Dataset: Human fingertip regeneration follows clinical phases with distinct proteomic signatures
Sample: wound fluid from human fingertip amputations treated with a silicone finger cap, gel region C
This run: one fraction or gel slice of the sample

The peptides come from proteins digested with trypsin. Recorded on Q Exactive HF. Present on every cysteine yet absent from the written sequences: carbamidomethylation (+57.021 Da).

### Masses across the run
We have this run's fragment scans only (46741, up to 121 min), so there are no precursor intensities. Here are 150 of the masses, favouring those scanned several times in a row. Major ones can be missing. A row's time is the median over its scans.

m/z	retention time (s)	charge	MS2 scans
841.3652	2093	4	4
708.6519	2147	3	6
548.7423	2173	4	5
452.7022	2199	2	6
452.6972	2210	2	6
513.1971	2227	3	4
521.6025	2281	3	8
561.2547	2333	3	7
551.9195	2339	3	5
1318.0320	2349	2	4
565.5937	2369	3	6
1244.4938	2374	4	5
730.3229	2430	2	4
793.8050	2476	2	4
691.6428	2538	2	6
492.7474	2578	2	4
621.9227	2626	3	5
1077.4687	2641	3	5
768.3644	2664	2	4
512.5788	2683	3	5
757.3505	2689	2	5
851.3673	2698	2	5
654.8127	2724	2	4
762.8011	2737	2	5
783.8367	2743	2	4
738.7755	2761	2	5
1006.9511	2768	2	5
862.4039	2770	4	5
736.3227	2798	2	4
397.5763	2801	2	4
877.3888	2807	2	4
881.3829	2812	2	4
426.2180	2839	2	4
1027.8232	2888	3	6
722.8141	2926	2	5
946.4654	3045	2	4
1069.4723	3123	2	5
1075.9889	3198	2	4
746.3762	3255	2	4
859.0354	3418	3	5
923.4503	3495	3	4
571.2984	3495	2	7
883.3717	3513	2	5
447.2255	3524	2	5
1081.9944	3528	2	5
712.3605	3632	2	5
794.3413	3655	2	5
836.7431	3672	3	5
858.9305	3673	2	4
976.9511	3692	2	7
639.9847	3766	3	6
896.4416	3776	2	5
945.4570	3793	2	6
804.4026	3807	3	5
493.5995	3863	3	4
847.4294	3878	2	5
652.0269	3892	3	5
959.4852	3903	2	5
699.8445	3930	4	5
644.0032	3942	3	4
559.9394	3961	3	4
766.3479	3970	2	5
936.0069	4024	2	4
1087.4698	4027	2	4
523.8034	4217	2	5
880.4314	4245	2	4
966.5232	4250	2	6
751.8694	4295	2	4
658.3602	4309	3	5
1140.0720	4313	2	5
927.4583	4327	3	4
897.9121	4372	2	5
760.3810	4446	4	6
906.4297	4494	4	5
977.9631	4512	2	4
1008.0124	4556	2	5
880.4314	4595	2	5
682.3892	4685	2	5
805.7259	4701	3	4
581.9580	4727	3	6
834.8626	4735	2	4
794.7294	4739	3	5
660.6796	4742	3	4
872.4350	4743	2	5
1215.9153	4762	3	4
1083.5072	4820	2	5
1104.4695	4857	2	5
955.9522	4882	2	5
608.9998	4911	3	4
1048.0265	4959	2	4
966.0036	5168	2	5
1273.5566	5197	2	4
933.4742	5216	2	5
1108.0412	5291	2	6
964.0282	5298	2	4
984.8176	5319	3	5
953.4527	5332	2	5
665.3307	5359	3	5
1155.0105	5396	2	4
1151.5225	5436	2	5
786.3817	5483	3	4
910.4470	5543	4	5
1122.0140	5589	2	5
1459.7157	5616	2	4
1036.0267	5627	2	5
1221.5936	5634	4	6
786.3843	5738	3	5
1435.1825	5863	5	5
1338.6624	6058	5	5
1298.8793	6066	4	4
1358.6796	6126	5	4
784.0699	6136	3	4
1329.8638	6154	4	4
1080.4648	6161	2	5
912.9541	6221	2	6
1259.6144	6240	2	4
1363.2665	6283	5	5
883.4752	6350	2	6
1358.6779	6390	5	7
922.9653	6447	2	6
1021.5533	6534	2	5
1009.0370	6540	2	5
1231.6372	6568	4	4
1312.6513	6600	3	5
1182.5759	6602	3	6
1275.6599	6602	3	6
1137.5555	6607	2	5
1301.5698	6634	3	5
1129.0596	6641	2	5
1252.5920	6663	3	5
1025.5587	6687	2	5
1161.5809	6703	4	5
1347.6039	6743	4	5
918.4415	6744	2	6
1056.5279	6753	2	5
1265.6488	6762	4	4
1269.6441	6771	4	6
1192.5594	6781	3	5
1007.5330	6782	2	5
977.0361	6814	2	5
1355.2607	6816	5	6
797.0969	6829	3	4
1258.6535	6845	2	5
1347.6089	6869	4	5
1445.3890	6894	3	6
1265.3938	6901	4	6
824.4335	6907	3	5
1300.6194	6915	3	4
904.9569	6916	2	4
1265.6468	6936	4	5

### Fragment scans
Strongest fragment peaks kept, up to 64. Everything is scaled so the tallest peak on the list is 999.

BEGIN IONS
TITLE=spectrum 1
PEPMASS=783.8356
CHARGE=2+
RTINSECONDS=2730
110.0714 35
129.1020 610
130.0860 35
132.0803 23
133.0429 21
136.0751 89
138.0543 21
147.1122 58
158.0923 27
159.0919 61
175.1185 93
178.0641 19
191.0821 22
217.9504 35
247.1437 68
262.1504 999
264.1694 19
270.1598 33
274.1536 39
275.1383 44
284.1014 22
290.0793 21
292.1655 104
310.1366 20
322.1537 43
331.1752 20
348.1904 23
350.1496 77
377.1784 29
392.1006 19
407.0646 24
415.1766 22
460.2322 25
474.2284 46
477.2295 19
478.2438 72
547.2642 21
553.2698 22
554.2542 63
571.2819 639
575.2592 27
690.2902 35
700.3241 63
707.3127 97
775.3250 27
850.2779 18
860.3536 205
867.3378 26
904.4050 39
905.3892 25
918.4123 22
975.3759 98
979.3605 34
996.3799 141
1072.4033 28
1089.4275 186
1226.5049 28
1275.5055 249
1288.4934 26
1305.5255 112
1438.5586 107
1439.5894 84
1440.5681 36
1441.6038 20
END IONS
What each peak is: 175.1185 [y1+], 262.1504 [y2+], 377.1784 [y3+], 474.2284 [y4+], 571.2819 [y5+], 700.3241 [y6+], 860.3536 [y7+], 975.3759 [y8+], 1089.4275 [y9+], 1275.5055 [y10+], 1438.5586 [y11+], 292.1655 [b2+], 478.2438 [b3+], 707.3127 [b5+], 867.3378 [b6+], 996.3799 [b7+], 1305.5255 [b10+], 158.0923 [y1-NH3+], 553.2698 [y5-H2O+], 554.2542 [y5-NH3+], 1072.4033 [y9-NH3+], 274.1536 [b2-H2O+], 275.1383 [b2-NH3+], 460.2322 [b3-H2O+], 575.2592 [b4-NH3+], 690.2902 [b5-NH3+], 979.3605 [b7-NH3+], 1288.4934 [b10-NH3+], 264.1694 [a2+], 775.3250 [prec-NH3++], 290.0793 [CE internal], 310.1366 [PPD internal], 322.1537 [YW-CO internal], 350.1496 [YW internal], 133.0429 [imm. C(cam)], 136.0751 [imm. Y], 159.0919 [imm. W]
Best hit: KYWNDCEPPDSR
Reliability: 99%

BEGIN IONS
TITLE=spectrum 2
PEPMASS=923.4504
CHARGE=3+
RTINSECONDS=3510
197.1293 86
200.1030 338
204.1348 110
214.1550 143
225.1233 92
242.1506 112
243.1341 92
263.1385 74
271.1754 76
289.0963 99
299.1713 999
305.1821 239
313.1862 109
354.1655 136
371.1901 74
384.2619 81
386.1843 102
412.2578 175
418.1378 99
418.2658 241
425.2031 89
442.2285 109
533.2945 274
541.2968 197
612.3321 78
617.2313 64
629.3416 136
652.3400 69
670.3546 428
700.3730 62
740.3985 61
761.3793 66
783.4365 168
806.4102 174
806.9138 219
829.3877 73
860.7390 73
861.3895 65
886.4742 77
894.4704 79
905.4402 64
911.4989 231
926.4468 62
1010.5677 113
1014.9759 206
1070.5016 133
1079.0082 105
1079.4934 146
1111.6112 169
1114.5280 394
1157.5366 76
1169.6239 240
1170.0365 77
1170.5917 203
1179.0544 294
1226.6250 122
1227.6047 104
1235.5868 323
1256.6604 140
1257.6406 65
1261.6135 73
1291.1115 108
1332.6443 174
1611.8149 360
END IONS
What each peak is: 204.1348 [y2+], 305.1821 [y3+], 418.2658 [y4+], 533.2945 [y5+], 670.3546 [y6+], 783.4365 [y7+], 911.4989 [y8+], 1010.5677 [y9+], 1111.6112 [y10+], 1226.6250 [y11+], 1611.8149 [y14+], 806.4102 [y14++], 1014.9759 [y17++], 1079.0082 [y18++], 1114.5280 [y19++], 1179.0544 [y20++], 1235.5868 [y21++], 299.1713 [b3+], 412.2578 [b4+], 541.2968 [b5+], 612.3321 [b6+], 740.3985 [b7+], 1157.5366 [b10+], 652.3400 [y6-H2O+], 894.4704 [y8-NH3+], 926.4468 [y16-NH3++], 1070.5016 [y18-NH3++], 1170.0365 [y20-H2O++], 1291.1115 [y22-NH3++], 271.1754 [a3+], 384.2619 [a4+], 200.1030 [AQ internal], 214.1550 [QL-CO internal], 225.1233 [LE-H2O internal], 242.1506 [QL internal], 243.1341 [LE internal], 289.0963 [QC internal], 313.1862 [AQL internal], 371.1901 [QLE internal], 386.1843 [PCK internal], 418.1378 [CQE internal], 442.2285 [AQLE internal], 806.9138 [y14++ iso1]
Best hit: VAQLEAQCQEPCKDTVQIHDITGK
Reliability: 99%

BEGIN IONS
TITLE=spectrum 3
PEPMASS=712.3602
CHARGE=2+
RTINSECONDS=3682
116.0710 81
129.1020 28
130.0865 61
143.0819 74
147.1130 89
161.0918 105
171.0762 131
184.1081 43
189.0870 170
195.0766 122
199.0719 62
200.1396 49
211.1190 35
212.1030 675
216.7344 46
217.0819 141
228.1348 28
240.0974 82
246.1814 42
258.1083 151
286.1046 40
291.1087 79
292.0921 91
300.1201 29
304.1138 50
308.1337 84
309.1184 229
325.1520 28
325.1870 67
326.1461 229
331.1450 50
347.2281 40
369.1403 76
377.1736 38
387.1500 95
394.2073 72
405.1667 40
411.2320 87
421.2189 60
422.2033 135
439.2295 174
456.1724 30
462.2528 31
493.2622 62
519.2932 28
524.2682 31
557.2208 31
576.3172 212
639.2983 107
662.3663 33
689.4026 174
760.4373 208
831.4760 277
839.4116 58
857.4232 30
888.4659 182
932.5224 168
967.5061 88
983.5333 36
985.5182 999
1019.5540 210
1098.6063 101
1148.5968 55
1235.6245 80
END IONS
What each peak is: 147.1130 [y1+], 246.1814 [y2+], 519.2932 [y4+], 576.3172 [y5+], 689.4026 [y6+], 760.4373 [y7+], 831.4760 [y8+], 932.5224 [y9+], 1019.5540 [y10+], 1148.5968 [y11+], 1235.6245 [y12+], 189.0870 [b2+], 129.1020 [y1-H2O+], 130.0865 [y1-NH3+], 171.0762 [b2-H2O+], 258.1083 [b3-H2O+], 387.1500 [b4-H2O+], 161.0918 [a2+], 286.1046 [SES-H2O internal], 304.1138 [SES internal], 331.1450 [LGC internal]
Best hit: STSESTAALGCLVK
Reliability: 99%
Further peaks fit a co-eluting peptide: NPNLPPETVDSLK (2+), giving 212.1030 [b2+], 326.1461 [b3+], 347.2281 [y3+], 439.2295 [b4+], 462.2528 [y4+], 888.4659 [y8+], 985.5182 [y9+], 1098.6063 [y10+]

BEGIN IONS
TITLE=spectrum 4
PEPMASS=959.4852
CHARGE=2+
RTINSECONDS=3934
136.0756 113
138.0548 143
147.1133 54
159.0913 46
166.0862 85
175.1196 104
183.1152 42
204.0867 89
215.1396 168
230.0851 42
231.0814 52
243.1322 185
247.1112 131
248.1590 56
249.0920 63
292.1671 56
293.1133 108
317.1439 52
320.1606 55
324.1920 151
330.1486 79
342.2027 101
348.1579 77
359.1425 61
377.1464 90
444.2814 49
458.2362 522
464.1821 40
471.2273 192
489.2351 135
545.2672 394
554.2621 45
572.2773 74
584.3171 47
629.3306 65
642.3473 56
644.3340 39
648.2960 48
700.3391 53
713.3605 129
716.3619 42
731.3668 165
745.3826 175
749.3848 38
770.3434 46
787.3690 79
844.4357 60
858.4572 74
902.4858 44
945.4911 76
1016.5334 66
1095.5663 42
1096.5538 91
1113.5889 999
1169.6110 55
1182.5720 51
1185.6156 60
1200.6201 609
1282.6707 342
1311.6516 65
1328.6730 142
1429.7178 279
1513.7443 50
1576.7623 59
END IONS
What each peak is: 175.1196 [y1+], 458.2362 [y4+], 545.2672 [y5+], 644.3340 [y6+], 731.3668 [y7+], 844.4357 [y8+], 945.4911 [y9+], 1016.5334 [y10+], 1113.5889 [y11+], 1200.6201 [y12+], 1328.6730 [y13+], 1429.7178 [y14+], 1576.7623 [y15+], 243.1322 [b2+], 342.2027 [b3+], 489.2351 [b4+], 713.3605 [y7-H2O+], 1095.5663 [y11-H2O+], 1096.5538 [y11-NH3+], 1311.6516 [y13-NH3+], 324.1920 [b3-H2O+], 471.2273 [b4-H2O+], 572.2773 [b5-H2O+], 700.3391 [b6-H2O+], 787.3690 [b7-H2O+], 215.1396 [a2+], 231.0814 [M(+15.99)T-H2O internal], 247.1112 [VM(+15.99) internal], 249.0920 [M(+15.99)T internal], 317.1439 [TQS internal], 330.1486 [VM(+15.99)T-H2O internal], 348.1579 [VM(+15.99)T internal], 377.1464 [M(+15.99)TQ internal], 464.1821 [M(+15.99)TQS internal]
Best hit: EIVM(+15.99)TQSPATLSVSPGER
Reliability: 99%

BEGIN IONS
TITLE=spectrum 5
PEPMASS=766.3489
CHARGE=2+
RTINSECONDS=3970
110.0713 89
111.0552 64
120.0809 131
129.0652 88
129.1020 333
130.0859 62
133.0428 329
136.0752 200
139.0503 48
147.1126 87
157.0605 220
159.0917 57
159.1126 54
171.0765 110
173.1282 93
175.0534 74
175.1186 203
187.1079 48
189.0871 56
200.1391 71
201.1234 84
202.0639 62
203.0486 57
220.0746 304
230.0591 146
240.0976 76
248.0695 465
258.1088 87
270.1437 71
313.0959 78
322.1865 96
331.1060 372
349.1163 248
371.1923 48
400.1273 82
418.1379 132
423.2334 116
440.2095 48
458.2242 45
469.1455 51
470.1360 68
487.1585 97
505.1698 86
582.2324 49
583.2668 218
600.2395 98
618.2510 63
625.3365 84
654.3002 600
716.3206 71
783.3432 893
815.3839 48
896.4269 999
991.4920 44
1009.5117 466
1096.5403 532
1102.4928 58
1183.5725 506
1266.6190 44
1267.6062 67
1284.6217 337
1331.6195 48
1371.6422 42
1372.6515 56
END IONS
What each peak is: 175.1186 [y1+], 322.1865 [y2+], 423.2334 [y3+], 583.2668 [y4+], 654.3002 [y5+], 783.3432 [y6+], 896.4269 [y7+], 1009.5117 [y8+], 1096.5403 [y9+], 1183.5725 [y10+], 1284.6217 [y11+], 1371.6422 [y12+], 248.0695 [b2+], 349.1163 [b3+], 991.4920 [y8-H2O+], 1266.6190 [y11-H2O+], 1267.6062 [y11-NH3+], 230.0591 [b2-H2O+], 331.1060 [b3-H2O+], 418.1379 [b4-H2O+], 505.1698 [b5-H2O+], 618.2510 [b6-H2O+], 133.0428 [a1+], 220.0746 [a2+], 171.0765 [ST-H2O internal], 173.1282 [SL-CO internal], 189.0871 [ST internal], 201.1234 [SL internal], 120.0809 [imm. F], 1372.6515 [y12+ iso1]
Best hit: CSTSSLLEACTFR
Reliability: 99%

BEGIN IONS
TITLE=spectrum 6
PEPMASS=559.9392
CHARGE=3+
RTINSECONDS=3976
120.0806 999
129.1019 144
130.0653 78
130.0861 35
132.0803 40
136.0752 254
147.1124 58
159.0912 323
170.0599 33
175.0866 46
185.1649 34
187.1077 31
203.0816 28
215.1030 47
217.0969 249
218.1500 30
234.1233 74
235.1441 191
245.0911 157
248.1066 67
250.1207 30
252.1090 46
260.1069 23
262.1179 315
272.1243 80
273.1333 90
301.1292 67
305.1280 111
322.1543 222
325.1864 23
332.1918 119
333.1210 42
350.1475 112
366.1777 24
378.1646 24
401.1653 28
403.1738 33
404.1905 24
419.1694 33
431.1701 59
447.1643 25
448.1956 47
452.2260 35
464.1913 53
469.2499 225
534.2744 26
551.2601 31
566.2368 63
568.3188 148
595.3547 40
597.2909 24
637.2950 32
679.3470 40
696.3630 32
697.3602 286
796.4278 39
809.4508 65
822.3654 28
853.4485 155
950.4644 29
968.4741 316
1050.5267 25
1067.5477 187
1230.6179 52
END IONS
What each peak is: 147.1124 [y1+], 218.1500 [y2+], 332.1918 [y3+], 469.2499 [y4+], 568.3188 [y5+], 697.3602 [y6+], 796.4278 [y7+], 853.4485 [y8+], 968.4741 [y9+], 1067.5477 [y10+], 534.2744 [y10++], 1230.6179 [y11+], 262.1179 [b2+], 448.1956 [b3+], 129.1019 [y1-H2O+], 130.0861 [y1-NH3+], 452.2260 [y4-NH3+], 679.3470 [y6-H2O+], 950.4644 [y9-H2O+], 1050.5267 [y10-NH3+], 245.0911 [b2-NH3+], 431.1701 [b3-NH3+], 234.1233 [a2+], 187.1077 [VD-CO internal], 215.1030 [VD internal], 252.1090 [HN internal], 272.1243 [VDG internal], 273.1333 [NW-CO internal], 301.1292 [NW internal], 322.1543 [WY-CO internal], 350.1475 [WY internal], 366.1777 [EVH internal], 378.1646 [YVD internal], 401.1653 [DGVE internal], 464.1913 [NWY internal], 120.0806 [imm. F], 136.0752 [imm. Y], 159.0912 [imm. W]
Best hit: FNWYVDGVEVHNAK
Reliability: 99%

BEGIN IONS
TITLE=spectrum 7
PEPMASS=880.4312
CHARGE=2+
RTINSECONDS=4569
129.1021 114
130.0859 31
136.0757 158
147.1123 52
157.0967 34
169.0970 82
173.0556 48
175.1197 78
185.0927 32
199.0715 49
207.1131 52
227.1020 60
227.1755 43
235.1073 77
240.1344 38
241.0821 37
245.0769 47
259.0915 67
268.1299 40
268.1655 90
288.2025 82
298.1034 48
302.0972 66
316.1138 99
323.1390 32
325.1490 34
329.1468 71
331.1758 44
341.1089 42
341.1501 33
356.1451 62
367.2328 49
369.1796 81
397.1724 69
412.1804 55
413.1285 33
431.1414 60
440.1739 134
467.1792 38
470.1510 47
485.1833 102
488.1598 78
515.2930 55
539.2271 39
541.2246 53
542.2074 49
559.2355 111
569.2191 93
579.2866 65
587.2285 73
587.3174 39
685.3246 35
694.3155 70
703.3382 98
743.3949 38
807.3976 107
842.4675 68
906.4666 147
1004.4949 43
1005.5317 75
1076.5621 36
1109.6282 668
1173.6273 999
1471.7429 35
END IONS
What each peak is: 175.1197 [y1+], 288.2025 [y2+], 579.2866 [y5+], 694.3155 [y6+], 807.3976 [y7+], 906.4666 [y8+], 1005.5317 [y9+], 1076.5621 [y10+], 1173.6273 [y11+], 587.3174 [y11++], 173.0556 [b2+], 302.0972 [b3+], 431.1414 [b4+], 488.1598 [b5+], 587.2285 [b6+], 515.2930 [y5-CH4SO+], 842.4675 [y8-CH4SO+], 1109.6282 [y11-CH4SO+], 413.1285 [b4-H2O+], 470.1510 [b5-H2O+], 569.2191 [b6-H2O+], 559.2355 [a6+], 268.1655 [VPA internal], 298.1034 [EEG-H2O internal], 316.1138 [EEG internal], 367.2328 [VPAV internal]
Best hit: GDEEGVPAVVIDM(+15.99)SGLR
Reliability: 99%

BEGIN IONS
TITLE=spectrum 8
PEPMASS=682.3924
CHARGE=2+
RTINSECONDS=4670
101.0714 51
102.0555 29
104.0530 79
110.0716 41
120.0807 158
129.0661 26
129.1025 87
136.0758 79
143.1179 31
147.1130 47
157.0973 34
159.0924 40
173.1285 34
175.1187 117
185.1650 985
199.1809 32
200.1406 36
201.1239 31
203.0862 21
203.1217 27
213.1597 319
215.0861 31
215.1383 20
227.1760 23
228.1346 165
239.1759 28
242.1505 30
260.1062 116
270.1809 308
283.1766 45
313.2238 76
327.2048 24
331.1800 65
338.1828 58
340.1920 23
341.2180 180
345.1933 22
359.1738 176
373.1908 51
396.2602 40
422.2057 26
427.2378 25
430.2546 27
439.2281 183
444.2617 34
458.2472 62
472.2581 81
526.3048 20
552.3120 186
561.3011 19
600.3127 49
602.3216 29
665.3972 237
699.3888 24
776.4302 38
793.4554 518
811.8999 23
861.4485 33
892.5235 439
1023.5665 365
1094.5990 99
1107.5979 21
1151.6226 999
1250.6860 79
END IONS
What each peak is: 175.1187 [y1+], 338.1828 [y2+], 439.2281 [y3+], 552.3120 [y4+], 665.3972 [y5+], 793.4554 [y6+], 892.5235 [y7+], 1023.5665 [y8+], 1094.5990 [y9+], 1151.6226 [y10+], 1250.6860 [y11+], 213.1597 [b2+], 270.1809 [b3+], 341.2180 [b4+], 472.2581 [b5+], 699.3888 [b7+], 422.2057 [y3-NH3+], 776.4302 [y6-NH3+], 185.1650 [a2+], 313.2238 [a4+], 444.2617 [a5+], 129.0661 [GA internal], 129.1025 [VG-CO internal], 157.0973 [VG internal], 199.1809 [II-CO internal], 200.1406 [VQ-CO internal], 203.0862 [AM internal], 215.1383 [IT internal], 227.1760 [II internal], 228.1346 [VQ internal], 242.1505 [QI internal], 260.1062 [GAM internal], 359.1738 [MVQ internal], 101.0714 [imm. Q], 104.0530 [imm. M], 136.0758 [imm. Y]
Best hit: IVGAMVQIITYR
Reliability: 99%

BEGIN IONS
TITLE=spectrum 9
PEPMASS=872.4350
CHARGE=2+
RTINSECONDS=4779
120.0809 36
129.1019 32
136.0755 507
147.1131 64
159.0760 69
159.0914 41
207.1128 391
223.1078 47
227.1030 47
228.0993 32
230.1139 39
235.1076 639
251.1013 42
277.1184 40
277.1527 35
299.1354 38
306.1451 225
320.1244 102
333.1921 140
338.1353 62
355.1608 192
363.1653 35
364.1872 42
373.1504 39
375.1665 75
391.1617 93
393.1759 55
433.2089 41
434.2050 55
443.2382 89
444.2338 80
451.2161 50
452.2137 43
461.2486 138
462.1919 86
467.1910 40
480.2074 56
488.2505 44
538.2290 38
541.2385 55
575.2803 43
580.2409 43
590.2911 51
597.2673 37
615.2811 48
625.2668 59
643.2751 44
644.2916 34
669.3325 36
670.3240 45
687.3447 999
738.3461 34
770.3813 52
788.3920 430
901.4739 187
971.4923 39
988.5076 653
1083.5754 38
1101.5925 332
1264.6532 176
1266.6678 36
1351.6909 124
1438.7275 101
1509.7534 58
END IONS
What each peak is: 147.1131 [y1+], 333.1921 [y2+], 461.2486 [y3+], 590.2911 [y4+], 687.3447 [y5+], 788.3920 [y6+], 901.4739 [y7+], 988.5076 [y8+], 1101.5925 [y9+], 1264.6532 [y10+], 1351.6909 [y11+], 1438.7275 [y12+], 1509.7534 [y13+], 235.1076 [b2+], 306.1451 [b3+], 393.1759 [b4+], 480.2074 [b5+], 643.2751 [b6+], 129.1019 [y1-H2O+], 443.2382 [y3-H2O+], 669.3325 [y5-H2O+], 670.3240 [y5-NH3+], 770.3813 [y6-H2O+], 1083.5754 [y9-H2O+], 375.1665 [b4-H2O+], 462.1919 [b5-H2O+], 625.2668 [b6-H2O+], 738.3461 [b7-H2O+], 207.1128 [a2+], 452.2137 [a5+], 159.0760 [AS internal], 223.1078 [SY-CO internal], 227.1030 [PE internal], 230.1139 [AAS internal], 251.1013 [SY internal], 277.1527 [YL internal], 320.1244 [SSY-H2O internal], 338.1353 [SSY internal], 355.1608 [PEQ internal], 364.1872 [SYL internal], 451.2161 [SSYL internal], 541.2385 [PEQW internal], 136.0755 [imm. Y], 159.0914 [imm. W]
Best hit: YAASSYLSLTPEQWK
Reliability: 99%

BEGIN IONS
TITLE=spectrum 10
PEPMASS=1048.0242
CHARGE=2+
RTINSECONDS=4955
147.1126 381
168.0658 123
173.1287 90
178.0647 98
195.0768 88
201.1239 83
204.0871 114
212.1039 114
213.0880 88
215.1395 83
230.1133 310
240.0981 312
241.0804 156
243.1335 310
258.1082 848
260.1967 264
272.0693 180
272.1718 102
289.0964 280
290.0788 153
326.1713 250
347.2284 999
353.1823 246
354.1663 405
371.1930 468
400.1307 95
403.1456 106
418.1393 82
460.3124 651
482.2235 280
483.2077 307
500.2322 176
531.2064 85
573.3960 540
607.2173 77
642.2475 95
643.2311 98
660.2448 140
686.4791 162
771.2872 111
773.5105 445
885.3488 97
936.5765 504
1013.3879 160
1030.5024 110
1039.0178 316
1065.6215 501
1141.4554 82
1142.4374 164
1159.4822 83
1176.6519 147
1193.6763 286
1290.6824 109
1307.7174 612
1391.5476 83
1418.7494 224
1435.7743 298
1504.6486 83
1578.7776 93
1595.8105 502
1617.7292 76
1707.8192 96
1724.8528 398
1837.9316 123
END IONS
What each peak is: 147.1126 [y1+], 260.1967 [y2+], 347.2284 [y3+], 460.3124 [y4+], 573.3960 [y5+], 686.4791 [y6+], 773.5105 [y7+], 936.5765 [y8+], 1065.6215 [y9+], 1193.6763 [y10+], 1307.7174 [y11+], 1435.7743 [y12+], 1595.8105 [y13+], 1724.8528 [y14+], 1837.9316 [y15+], 258.1082 [b2+], 371.1930 [b3+], 500.2322 [b4+], 1176.6519 [y10-NH3+], 1290.6824 [y11-NH3+], 1418.7494 [y12-NH3+], 1578.7776 [y13-NH3+], 1707.8192 [y14-NH3+], 240.0981 [b2-H2O+], 241.0804 [b2-NH3+], 353.1823 [b3-H2O+], 354.1663 [b3-NH3+], 482.2235 [b4-H2O+], 483.2077 [b4-NH3+], 1141.4554 [b9-H2O+], 1142.4374 [b9-NH3+], 1391.5476 [b11-H2O+], 1504.6486 [b12-H2O+], 1617.7292 [b13-H2O+], 230.1133 [a2+], 1039.0178 [prec-H2O++], 173.1287 [SL-CO internal], 201.1239 [SL internal], 215.1395 [EI-CO internal], 243.1335 [EI internal], 272.0693 [EC-H2O internal], 289.0964 [CQ internal], 290.0788 [EC internal], 400.1307 [ECQ-H2O internal], 418.1393 [ECQ internal]
Best hit: QEIECQNQEYSLLLSIK
Reliability: 99%

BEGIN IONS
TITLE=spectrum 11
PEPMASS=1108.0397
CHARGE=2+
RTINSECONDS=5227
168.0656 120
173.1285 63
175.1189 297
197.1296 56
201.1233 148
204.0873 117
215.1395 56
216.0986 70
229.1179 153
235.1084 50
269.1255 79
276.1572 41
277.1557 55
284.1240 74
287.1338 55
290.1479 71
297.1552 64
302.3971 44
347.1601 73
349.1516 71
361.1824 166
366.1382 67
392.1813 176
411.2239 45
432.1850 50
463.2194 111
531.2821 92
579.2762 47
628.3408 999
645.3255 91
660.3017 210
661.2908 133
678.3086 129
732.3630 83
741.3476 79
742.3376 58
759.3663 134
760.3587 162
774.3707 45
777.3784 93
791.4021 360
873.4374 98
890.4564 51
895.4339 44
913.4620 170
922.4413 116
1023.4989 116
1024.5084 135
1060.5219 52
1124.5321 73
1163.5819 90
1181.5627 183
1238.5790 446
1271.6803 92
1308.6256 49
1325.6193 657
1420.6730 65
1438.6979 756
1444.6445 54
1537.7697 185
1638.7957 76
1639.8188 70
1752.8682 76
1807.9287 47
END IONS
What each peak is: 175.1189 [y1+], 290.1479 [y2+], 361.1824 [y3+], 531.2821 [y5+], 628.3408 [y6+], 791.4021 [y7+], 922.4413 [y8+], 1023.4989 [y9+], 1124.5321 [y10+], 1181.5627 [y11+], 1238.5790 [y12+], 1325.6193 [y13+], 1438.6979 [y14+], 1537.7697 [y15+], 1638.7957 [y16+], 1752.8682 [y17+], 229.1179 [b2+], 392.1813 [b3+], 463.2194 [b4+], 678.3086 [b6+], 777.3784 [b7+], 890.4564 [b8+], 774.3707 [y7-NH3+], 1420.6730 [y14-H2O+], 660.3017 [b6-H2O+], 661.2908 [b6-NH3+], 759.3663 [b7-H2O+], 760.3587 [b7-NH3+], 873.4374 [b8-NH3+], 201.1233 [a2+], 216.0986 [NT internal], 235.1084 [YA internal], 269.1255 [ANT-H2O internal], 277.1557 [LY internal], 287.1338 [ANT internal], 349.1516 [YAN internal], 1024.5084 [y9+ iso1]
Best hit: DLYANTVLSGGTTMYPGIADR
Reliability: 99%

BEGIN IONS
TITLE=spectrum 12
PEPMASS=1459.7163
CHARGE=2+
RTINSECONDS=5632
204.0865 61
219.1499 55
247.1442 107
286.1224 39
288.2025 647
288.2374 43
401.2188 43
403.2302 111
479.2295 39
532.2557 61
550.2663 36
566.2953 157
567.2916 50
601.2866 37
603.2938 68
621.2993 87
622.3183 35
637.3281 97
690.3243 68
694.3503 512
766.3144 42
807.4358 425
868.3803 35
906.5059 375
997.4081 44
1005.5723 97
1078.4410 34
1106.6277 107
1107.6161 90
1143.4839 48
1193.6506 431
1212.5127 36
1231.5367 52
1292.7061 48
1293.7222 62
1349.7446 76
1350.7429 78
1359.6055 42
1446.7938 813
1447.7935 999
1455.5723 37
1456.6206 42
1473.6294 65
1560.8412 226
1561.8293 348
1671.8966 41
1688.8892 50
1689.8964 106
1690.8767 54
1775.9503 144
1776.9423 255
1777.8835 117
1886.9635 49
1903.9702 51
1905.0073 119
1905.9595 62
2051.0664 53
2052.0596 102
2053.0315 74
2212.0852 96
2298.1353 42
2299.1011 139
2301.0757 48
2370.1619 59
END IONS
What each peak is: 288.2025 [y2+], 403.2302 [y3+], 566.2953 [y4+], 637.3281 [y5+], 694.3503 [y6+], 807.4358 [y7+], 906.5059 [y8+], 1005.5723 [y9+], 1106.6277 [y10+], 1193.6506 [y11+], 1292.7061 [y12+], 1349.7446 [y13+], 1446.7938 [y14+], 1560.8412 [y15+], 1688.8892 [y16+], 1775.9503 [y17+], 1903.9702 [y18+], 2051.0664 [y19+], 2298.1353 [y21+], 247.1442 [b2+], 479.2295 [b4+], 550.2663 [b5+], 621.2993 [b6+], 868.3803 [b8+], 1143.4839 [b10+], 1671.8966 [y16-NH3+], 1886.9635 [y18-NH3+], 532.2557 [b5-H2O+], 603.2938 [b6-H2O+], 690.3243 [b7-H2O+], 997.4081 [b9-H2O+], 1212.5127 [b11-H2O+], 219.1499 [a2+], 1350.7429 [y13+ iso1], 1447.7935 [y14+ iso1], 1776.9423 [y17+ iso1], 2052.0596 [y19+ iso1]
Best hit: FVMTAASCFQSQNPGVSTVVLGAYDLR
Reliability: 99%

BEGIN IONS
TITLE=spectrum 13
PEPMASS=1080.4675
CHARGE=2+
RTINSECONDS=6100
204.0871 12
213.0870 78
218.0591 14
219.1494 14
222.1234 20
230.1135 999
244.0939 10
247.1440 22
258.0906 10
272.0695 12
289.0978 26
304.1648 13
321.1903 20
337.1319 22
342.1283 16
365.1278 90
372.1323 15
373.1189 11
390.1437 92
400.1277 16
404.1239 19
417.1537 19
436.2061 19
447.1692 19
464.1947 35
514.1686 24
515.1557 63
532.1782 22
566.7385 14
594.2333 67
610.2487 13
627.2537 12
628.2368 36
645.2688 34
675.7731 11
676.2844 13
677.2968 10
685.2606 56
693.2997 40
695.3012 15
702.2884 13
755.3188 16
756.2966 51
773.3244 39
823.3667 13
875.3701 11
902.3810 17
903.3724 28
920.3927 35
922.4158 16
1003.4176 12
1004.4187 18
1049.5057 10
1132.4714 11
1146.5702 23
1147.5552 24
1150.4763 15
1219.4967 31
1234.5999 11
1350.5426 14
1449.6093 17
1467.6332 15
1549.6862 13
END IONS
What each peak is: 230.1135 [y2+], 390.1437 [y3+], 447.1692 [y4+], 594.2333 [y5+], 693.2997 [y6+], 289.0978 [b2+], 417.1537 [b3+], 532.1782 [b4+], 645.2688 [b5+], 702.2884 [b6+], 773.3244 [b7+], 920.3927 [b8+], 1150.4763 [b10+], 1467.6332 [b13+], 213.0870 [y2-NH3+], 372.1323 [y3-H2O+], 373.1189 [y3-NH3+], 676.2844 [y6-NH3+], 272.0695 [b2-NH3+], 400.1277 [b3-NH3+], 514.1686 [b4-H2O+], 515.1557 [b4-NH3+], 627.2537 [b5-H2O+], 628.2368 [b5-NH3+], 685.2606 [b6-NH3+], 755.3188 [b7-H2O+], 756.2966 [b7-NH3+], 902.3810 [b8-H2O+], 903.3724 [b8-NH3+], 1003.4176 [b9-H2O+], 1004.4187 [b9-NH3+], 1132.4714 [b10-H2O+], 1219.4967 [b11-H2O+], 1350.5426 [b12-H2O+], 1449.6093 [b13-H2O+], 1549.6862 [b14-NH3+], 218.0591 [GC internal], 219.1494 [VF-CO internal], 244.0939 [QD internal], 247.1440 [VF internal], 258.0906 [CP internal], 304.1648 [VFG internal], 365.1278 [FGC internal], 404.1239 [CQD internal], 464.1947 [VFGC internal]
Best hit: QCQDLGAFTESMVVFGCPN
Reliability: 99%

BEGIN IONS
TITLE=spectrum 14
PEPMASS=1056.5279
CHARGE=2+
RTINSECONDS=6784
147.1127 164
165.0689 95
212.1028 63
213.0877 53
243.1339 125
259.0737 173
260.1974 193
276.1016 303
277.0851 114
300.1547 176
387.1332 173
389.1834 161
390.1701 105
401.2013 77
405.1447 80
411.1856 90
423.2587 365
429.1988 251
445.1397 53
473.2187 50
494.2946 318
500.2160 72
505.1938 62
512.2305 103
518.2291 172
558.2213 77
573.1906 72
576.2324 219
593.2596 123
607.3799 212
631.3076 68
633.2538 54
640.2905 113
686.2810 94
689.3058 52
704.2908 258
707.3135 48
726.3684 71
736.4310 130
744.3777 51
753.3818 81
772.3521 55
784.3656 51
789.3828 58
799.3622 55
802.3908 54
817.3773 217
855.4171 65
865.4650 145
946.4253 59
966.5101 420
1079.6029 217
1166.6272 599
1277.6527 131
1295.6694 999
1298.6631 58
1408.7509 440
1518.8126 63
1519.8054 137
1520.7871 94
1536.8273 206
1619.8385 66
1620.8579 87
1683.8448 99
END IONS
What each peak is: 147.1127 [y1+], 260.1974 [y2+], 423.2587 [y3+], 494.2946 [y4+], 607.3799 [y5+], 736.4310 [y6+], 865.4650 [y7+], 966.5101 [y8+], 1079.6029 [y9+], 1166.6272 [y10+], 1295.6694 [y11+], 1408.7509 [y12+], 1536.8273 [y13+], 1683.8448 [y14+], 300.1547 [b3+], 429.1988 [b4+], 576.2324 [b5+], 704.2908 [b6+], 817.3773 [b7+], 946.4253 [b8+], 1277.6527 [y11-H2O+], 1518.8126 [y13-H2O+], 1519.8054 [y13-NH3+], 411.1856 [b4-H2O+], 512.2305 [b5-CH4SO+], 558.2213 [b5-H2O+], 640.2905 [b6-CH4SO+], 686.2810 [b6-H2O+], 753.3818 [b7-CH4SO+], 799.3622 [b7-H2O+], 401.2013 [a4+], 789.3828 [a7+], 243.1339 [LE internal], 259.0737 [EM(+15.99)-H2O internal], 276.1016 [M(+15.99)Q internal], 277.0851 [EM(+15.99) internal], 387.1332 [EM(+15.99)Q-H2O internal], 389.1834 [M(+15.99)QI internal], 390.1701 [LEM(+15.99) internal], 405.1447 [EM(+15.99)Q internal], 505.1938 [DLEM(+15.99) internal], 518.2291 [LEM(+15.99)Q internal]
Best hit: ADLEM(+15.99)QIESLTEELAYLK
Reliability: 99%

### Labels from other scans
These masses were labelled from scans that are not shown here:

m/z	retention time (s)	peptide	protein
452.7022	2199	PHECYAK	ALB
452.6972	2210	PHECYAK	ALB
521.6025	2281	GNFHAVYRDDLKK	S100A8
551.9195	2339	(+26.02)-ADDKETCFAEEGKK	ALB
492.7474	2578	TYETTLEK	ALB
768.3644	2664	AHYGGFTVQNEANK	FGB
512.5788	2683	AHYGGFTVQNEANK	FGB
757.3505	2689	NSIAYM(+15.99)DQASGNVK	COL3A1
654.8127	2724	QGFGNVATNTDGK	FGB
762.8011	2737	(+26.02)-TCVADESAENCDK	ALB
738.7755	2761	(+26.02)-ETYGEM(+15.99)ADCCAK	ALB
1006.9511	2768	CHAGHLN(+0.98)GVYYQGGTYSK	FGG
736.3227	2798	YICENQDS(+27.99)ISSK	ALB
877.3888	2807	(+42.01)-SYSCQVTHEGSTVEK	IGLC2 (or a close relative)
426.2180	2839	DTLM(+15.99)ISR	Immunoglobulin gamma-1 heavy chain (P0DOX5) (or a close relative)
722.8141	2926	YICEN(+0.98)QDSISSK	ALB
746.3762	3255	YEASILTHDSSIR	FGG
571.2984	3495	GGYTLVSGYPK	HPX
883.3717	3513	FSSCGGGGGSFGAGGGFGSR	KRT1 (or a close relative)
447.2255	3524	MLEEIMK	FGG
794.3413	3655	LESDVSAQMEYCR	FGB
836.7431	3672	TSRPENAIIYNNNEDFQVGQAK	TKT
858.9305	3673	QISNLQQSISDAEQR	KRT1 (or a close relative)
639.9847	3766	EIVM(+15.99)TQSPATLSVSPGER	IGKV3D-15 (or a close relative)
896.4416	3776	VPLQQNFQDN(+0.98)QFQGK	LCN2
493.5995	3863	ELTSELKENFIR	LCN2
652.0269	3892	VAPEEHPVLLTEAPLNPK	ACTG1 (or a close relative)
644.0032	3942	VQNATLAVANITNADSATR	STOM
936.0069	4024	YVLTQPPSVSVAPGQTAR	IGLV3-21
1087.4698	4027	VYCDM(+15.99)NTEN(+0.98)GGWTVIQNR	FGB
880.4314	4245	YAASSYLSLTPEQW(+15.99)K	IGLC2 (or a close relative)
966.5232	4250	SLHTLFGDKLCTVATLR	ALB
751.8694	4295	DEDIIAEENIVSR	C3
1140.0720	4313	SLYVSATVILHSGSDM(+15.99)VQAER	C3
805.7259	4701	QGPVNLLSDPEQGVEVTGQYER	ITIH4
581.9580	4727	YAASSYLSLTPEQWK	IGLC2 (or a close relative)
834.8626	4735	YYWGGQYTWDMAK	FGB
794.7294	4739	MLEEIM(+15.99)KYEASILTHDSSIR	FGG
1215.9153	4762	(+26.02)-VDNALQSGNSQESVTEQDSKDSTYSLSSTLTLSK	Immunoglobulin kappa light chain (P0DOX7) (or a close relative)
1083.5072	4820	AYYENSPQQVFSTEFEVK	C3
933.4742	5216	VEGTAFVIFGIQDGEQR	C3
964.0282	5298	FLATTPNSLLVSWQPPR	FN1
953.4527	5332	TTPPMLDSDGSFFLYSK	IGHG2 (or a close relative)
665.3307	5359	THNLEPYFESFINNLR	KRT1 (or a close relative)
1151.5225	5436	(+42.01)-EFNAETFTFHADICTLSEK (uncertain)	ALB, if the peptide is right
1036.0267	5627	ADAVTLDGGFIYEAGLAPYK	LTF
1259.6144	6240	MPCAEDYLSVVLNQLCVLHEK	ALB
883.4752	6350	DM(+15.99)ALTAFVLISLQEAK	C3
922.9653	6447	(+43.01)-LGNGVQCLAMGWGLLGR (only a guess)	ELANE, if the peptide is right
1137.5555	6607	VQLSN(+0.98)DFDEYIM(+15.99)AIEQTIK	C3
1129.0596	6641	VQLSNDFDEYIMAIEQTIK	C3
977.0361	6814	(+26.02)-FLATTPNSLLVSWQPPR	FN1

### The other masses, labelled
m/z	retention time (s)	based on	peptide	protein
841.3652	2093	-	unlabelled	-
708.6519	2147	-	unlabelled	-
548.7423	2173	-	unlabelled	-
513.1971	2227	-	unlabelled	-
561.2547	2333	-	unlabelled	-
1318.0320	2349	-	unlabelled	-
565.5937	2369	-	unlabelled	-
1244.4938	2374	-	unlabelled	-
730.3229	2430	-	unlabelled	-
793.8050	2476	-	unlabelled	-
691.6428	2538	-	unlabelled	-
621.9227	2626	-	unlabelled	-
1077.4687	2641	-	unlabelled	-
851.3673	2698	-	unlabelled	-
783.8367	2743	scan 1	KYWNDCEPPDSR	HRG
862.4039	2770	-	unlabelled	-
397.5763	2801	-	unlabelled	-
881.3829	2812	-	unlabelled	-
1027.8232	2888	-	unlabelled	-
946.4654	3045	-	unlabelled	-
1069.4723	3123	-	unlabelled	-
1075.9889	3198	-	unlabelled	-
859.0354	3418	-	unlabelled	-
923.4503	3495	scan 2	VAQLEAQCQEPCKDTVQIHDITGK	FGG
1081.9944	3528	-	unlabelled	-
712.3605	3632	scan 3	STSESTAALGCLVK	IGHG2 (or a close relative)
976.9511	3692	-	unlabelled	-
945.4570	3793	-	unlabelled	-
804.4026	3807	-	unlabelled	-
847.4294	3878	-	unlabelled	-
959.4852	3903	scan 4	EIVM(+15.99)TQSPATLSVSPGER	IGKV3D-15 (or a close relative)
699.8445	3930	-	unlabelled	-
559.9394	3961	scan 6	FNWYVDGVEVHNAK	Immunoglobulin gamma-1 heavy chain (P0DOX5) (or a close relative)
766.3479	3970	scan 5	CSTSSLLEACTFR	TF
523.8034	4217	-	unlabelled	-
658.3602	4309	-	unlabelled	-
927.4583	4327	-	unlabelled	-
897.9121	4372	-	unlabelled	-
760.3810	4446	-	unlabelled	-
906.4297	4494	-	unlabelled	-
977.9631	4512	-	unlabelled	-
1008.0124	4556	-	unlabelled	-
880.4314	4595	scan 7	GDEEGVPAVVIDM(+15.99)SGLR	LCP1
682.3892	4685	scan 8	IVGAMVQIITYR	MPO
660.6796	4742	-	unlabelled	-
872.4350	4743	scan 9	YAASSYLSLTPEQWK	IGLC2 (or a close relative)
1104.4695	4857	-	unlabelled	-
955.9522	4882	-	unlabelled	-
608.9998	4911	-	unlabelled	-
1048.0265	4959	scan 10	QEIECQNQEYSLLLSIK	KRT9 (or a close relative)
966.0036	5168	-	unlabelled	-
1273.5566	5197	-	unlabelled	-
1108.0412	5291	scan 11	DLYANTVLSGGTTMYPGIADR	ACTG1 (or a close relative)
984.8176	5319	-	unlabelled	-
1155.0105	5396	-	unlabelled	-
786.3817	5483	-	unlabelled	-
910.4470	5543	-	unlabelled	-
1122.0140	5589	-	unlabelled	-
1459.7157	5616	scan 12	FVMTAASCFQSQNPGVSTVVLGAYDLR	AZU1
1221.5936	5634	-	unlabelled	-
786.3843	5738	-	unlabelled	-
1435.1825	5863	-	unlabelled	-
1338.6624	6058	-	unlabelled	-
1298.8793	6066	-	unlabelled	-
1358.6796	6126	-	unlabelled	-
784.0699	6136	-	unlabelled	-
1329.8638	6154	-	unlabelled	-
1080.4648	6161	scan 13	QCQDLGAFTESMVVFGCPN	C3
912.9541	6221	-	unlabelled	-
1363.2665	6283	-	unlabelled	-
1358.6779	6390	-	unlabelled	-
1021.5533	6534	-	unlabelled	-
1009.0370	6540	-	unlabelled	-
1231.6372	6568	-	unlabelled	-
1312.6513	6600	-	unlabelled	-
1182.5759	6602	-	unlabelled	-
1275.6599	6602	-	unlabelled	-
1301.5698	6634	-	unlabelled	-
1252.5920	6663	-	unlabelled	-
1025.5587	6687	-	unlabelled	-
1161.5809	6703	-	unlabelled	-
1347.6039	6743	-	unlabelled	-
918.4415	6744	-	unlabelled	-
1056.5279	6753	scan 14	ADLEM(+15.99)QIESLTEELAYLK	KRT10 (or a close relative)
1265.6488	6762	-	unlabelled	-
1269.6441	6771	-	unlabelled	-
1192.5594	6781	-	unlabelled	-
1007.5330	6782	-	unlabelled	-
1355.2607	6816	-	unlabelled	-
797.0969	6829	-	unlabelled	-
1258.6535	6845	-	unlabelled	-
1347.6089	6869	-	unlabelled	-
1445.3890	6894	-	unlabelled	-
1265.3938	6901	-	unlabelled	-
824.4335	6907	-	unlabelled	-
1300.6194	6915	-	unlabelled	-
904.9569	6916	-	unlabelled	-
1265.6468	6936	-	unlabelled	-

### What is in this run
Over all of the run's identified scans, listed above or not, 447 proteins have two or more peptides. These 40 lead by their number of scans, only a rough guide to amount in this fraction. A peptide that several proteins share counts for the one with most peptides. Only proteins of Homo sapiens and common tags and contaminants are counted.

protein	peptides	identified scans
Albumin (ALB, P02768)	215	2120
Complement C3 (C3, P01024)	142	809
Immunoglobulin kappa light chain (P0DOX7)	39	421
Alpha-2-macroglobulin (A2M, P01023)	80	405
Fibrinogen gamma chain (FGG, P02679)	41	305
Serotransferrin (TF, P02787)	69	298
Fibrinogen beta chain (FGB, P02675)	51	281
Immunoglobulin gamma-1 heavy chain (P0DOX5)	41	255
Apolipoprotein B-100 (APOB, P04114)	112	176
Immunoglobulin lambda constant 2 (IGLC2, P0DOY2) (or a close relative)	19	175
Haptoglobin (HP, P00738)	39	163
Keratin, type II cytoskeletal 1 (KRT1, P04264)	44	150
Alpha-1-antitrypsin (SERPINA1, P01009)	32	141
Fibronectin (FN1, P02751)	50	140
Retinol-binding protein 4 (RBP4, P02753)	13	140
Hemopexin (HPX, P02790)	35	135
Immunoglobulin heavy constant gamma 2 (IGHG2, P01859)	24	133
Myeloperoxidase (MPO, P05164)	41	132
Neutrophil elastase (ELANE, P08246)	24	127
Neutrophil gelatinase-associated lipocalin (LCN2, P80188)	21	126
Complement C4-A (C4A, P0C0L4)	66	123
Keratin, type I cytoskeletal 16 (KRT16, P08779)	33	116
Azurocidin (AZU1, P20160)	20	116
Plastin-2 (LCP1, P13796)	36	115
Keratin, type I cytoskeletal 9 (KRT9, P35527)	33	104
Alpha-actinin-1 (ACTN1, P12814)	38	94
Lactotransferrin (LTF, P02788)	36	92
Actin, cytoplasmic 2 (ACTG1, P63261)	22	92
Keratin, type II cytoskeletal 6A (KRT6A, P02538)	42	89
Serpin B3 (SERPINB3, P29508)	24	88
Ceruloplasmin (CP, P00450)	34	82
Annexin A1 (ANXA1, P04083)	27	80
Leukocyte elastase inhibitor (SERPINB1, P30740)	23	80
Keratin, type I cytoskeletal 14 (KRT14, P02533)	21	78
Plasma protease C1 inhibitor (SERPING1, P05155)	19	70
Keratin, type I cytoskeletal 10 (KRT10, P13645)	25	66
Annexin A3 (ANXA3, P12429)	23	65
Immunoglobulin heavy constant mu (IGHM, P01871)	20	65
Cathepsin G (CTSG, P08311)	15	65
Periostin (POSTN, Q15063)	26	64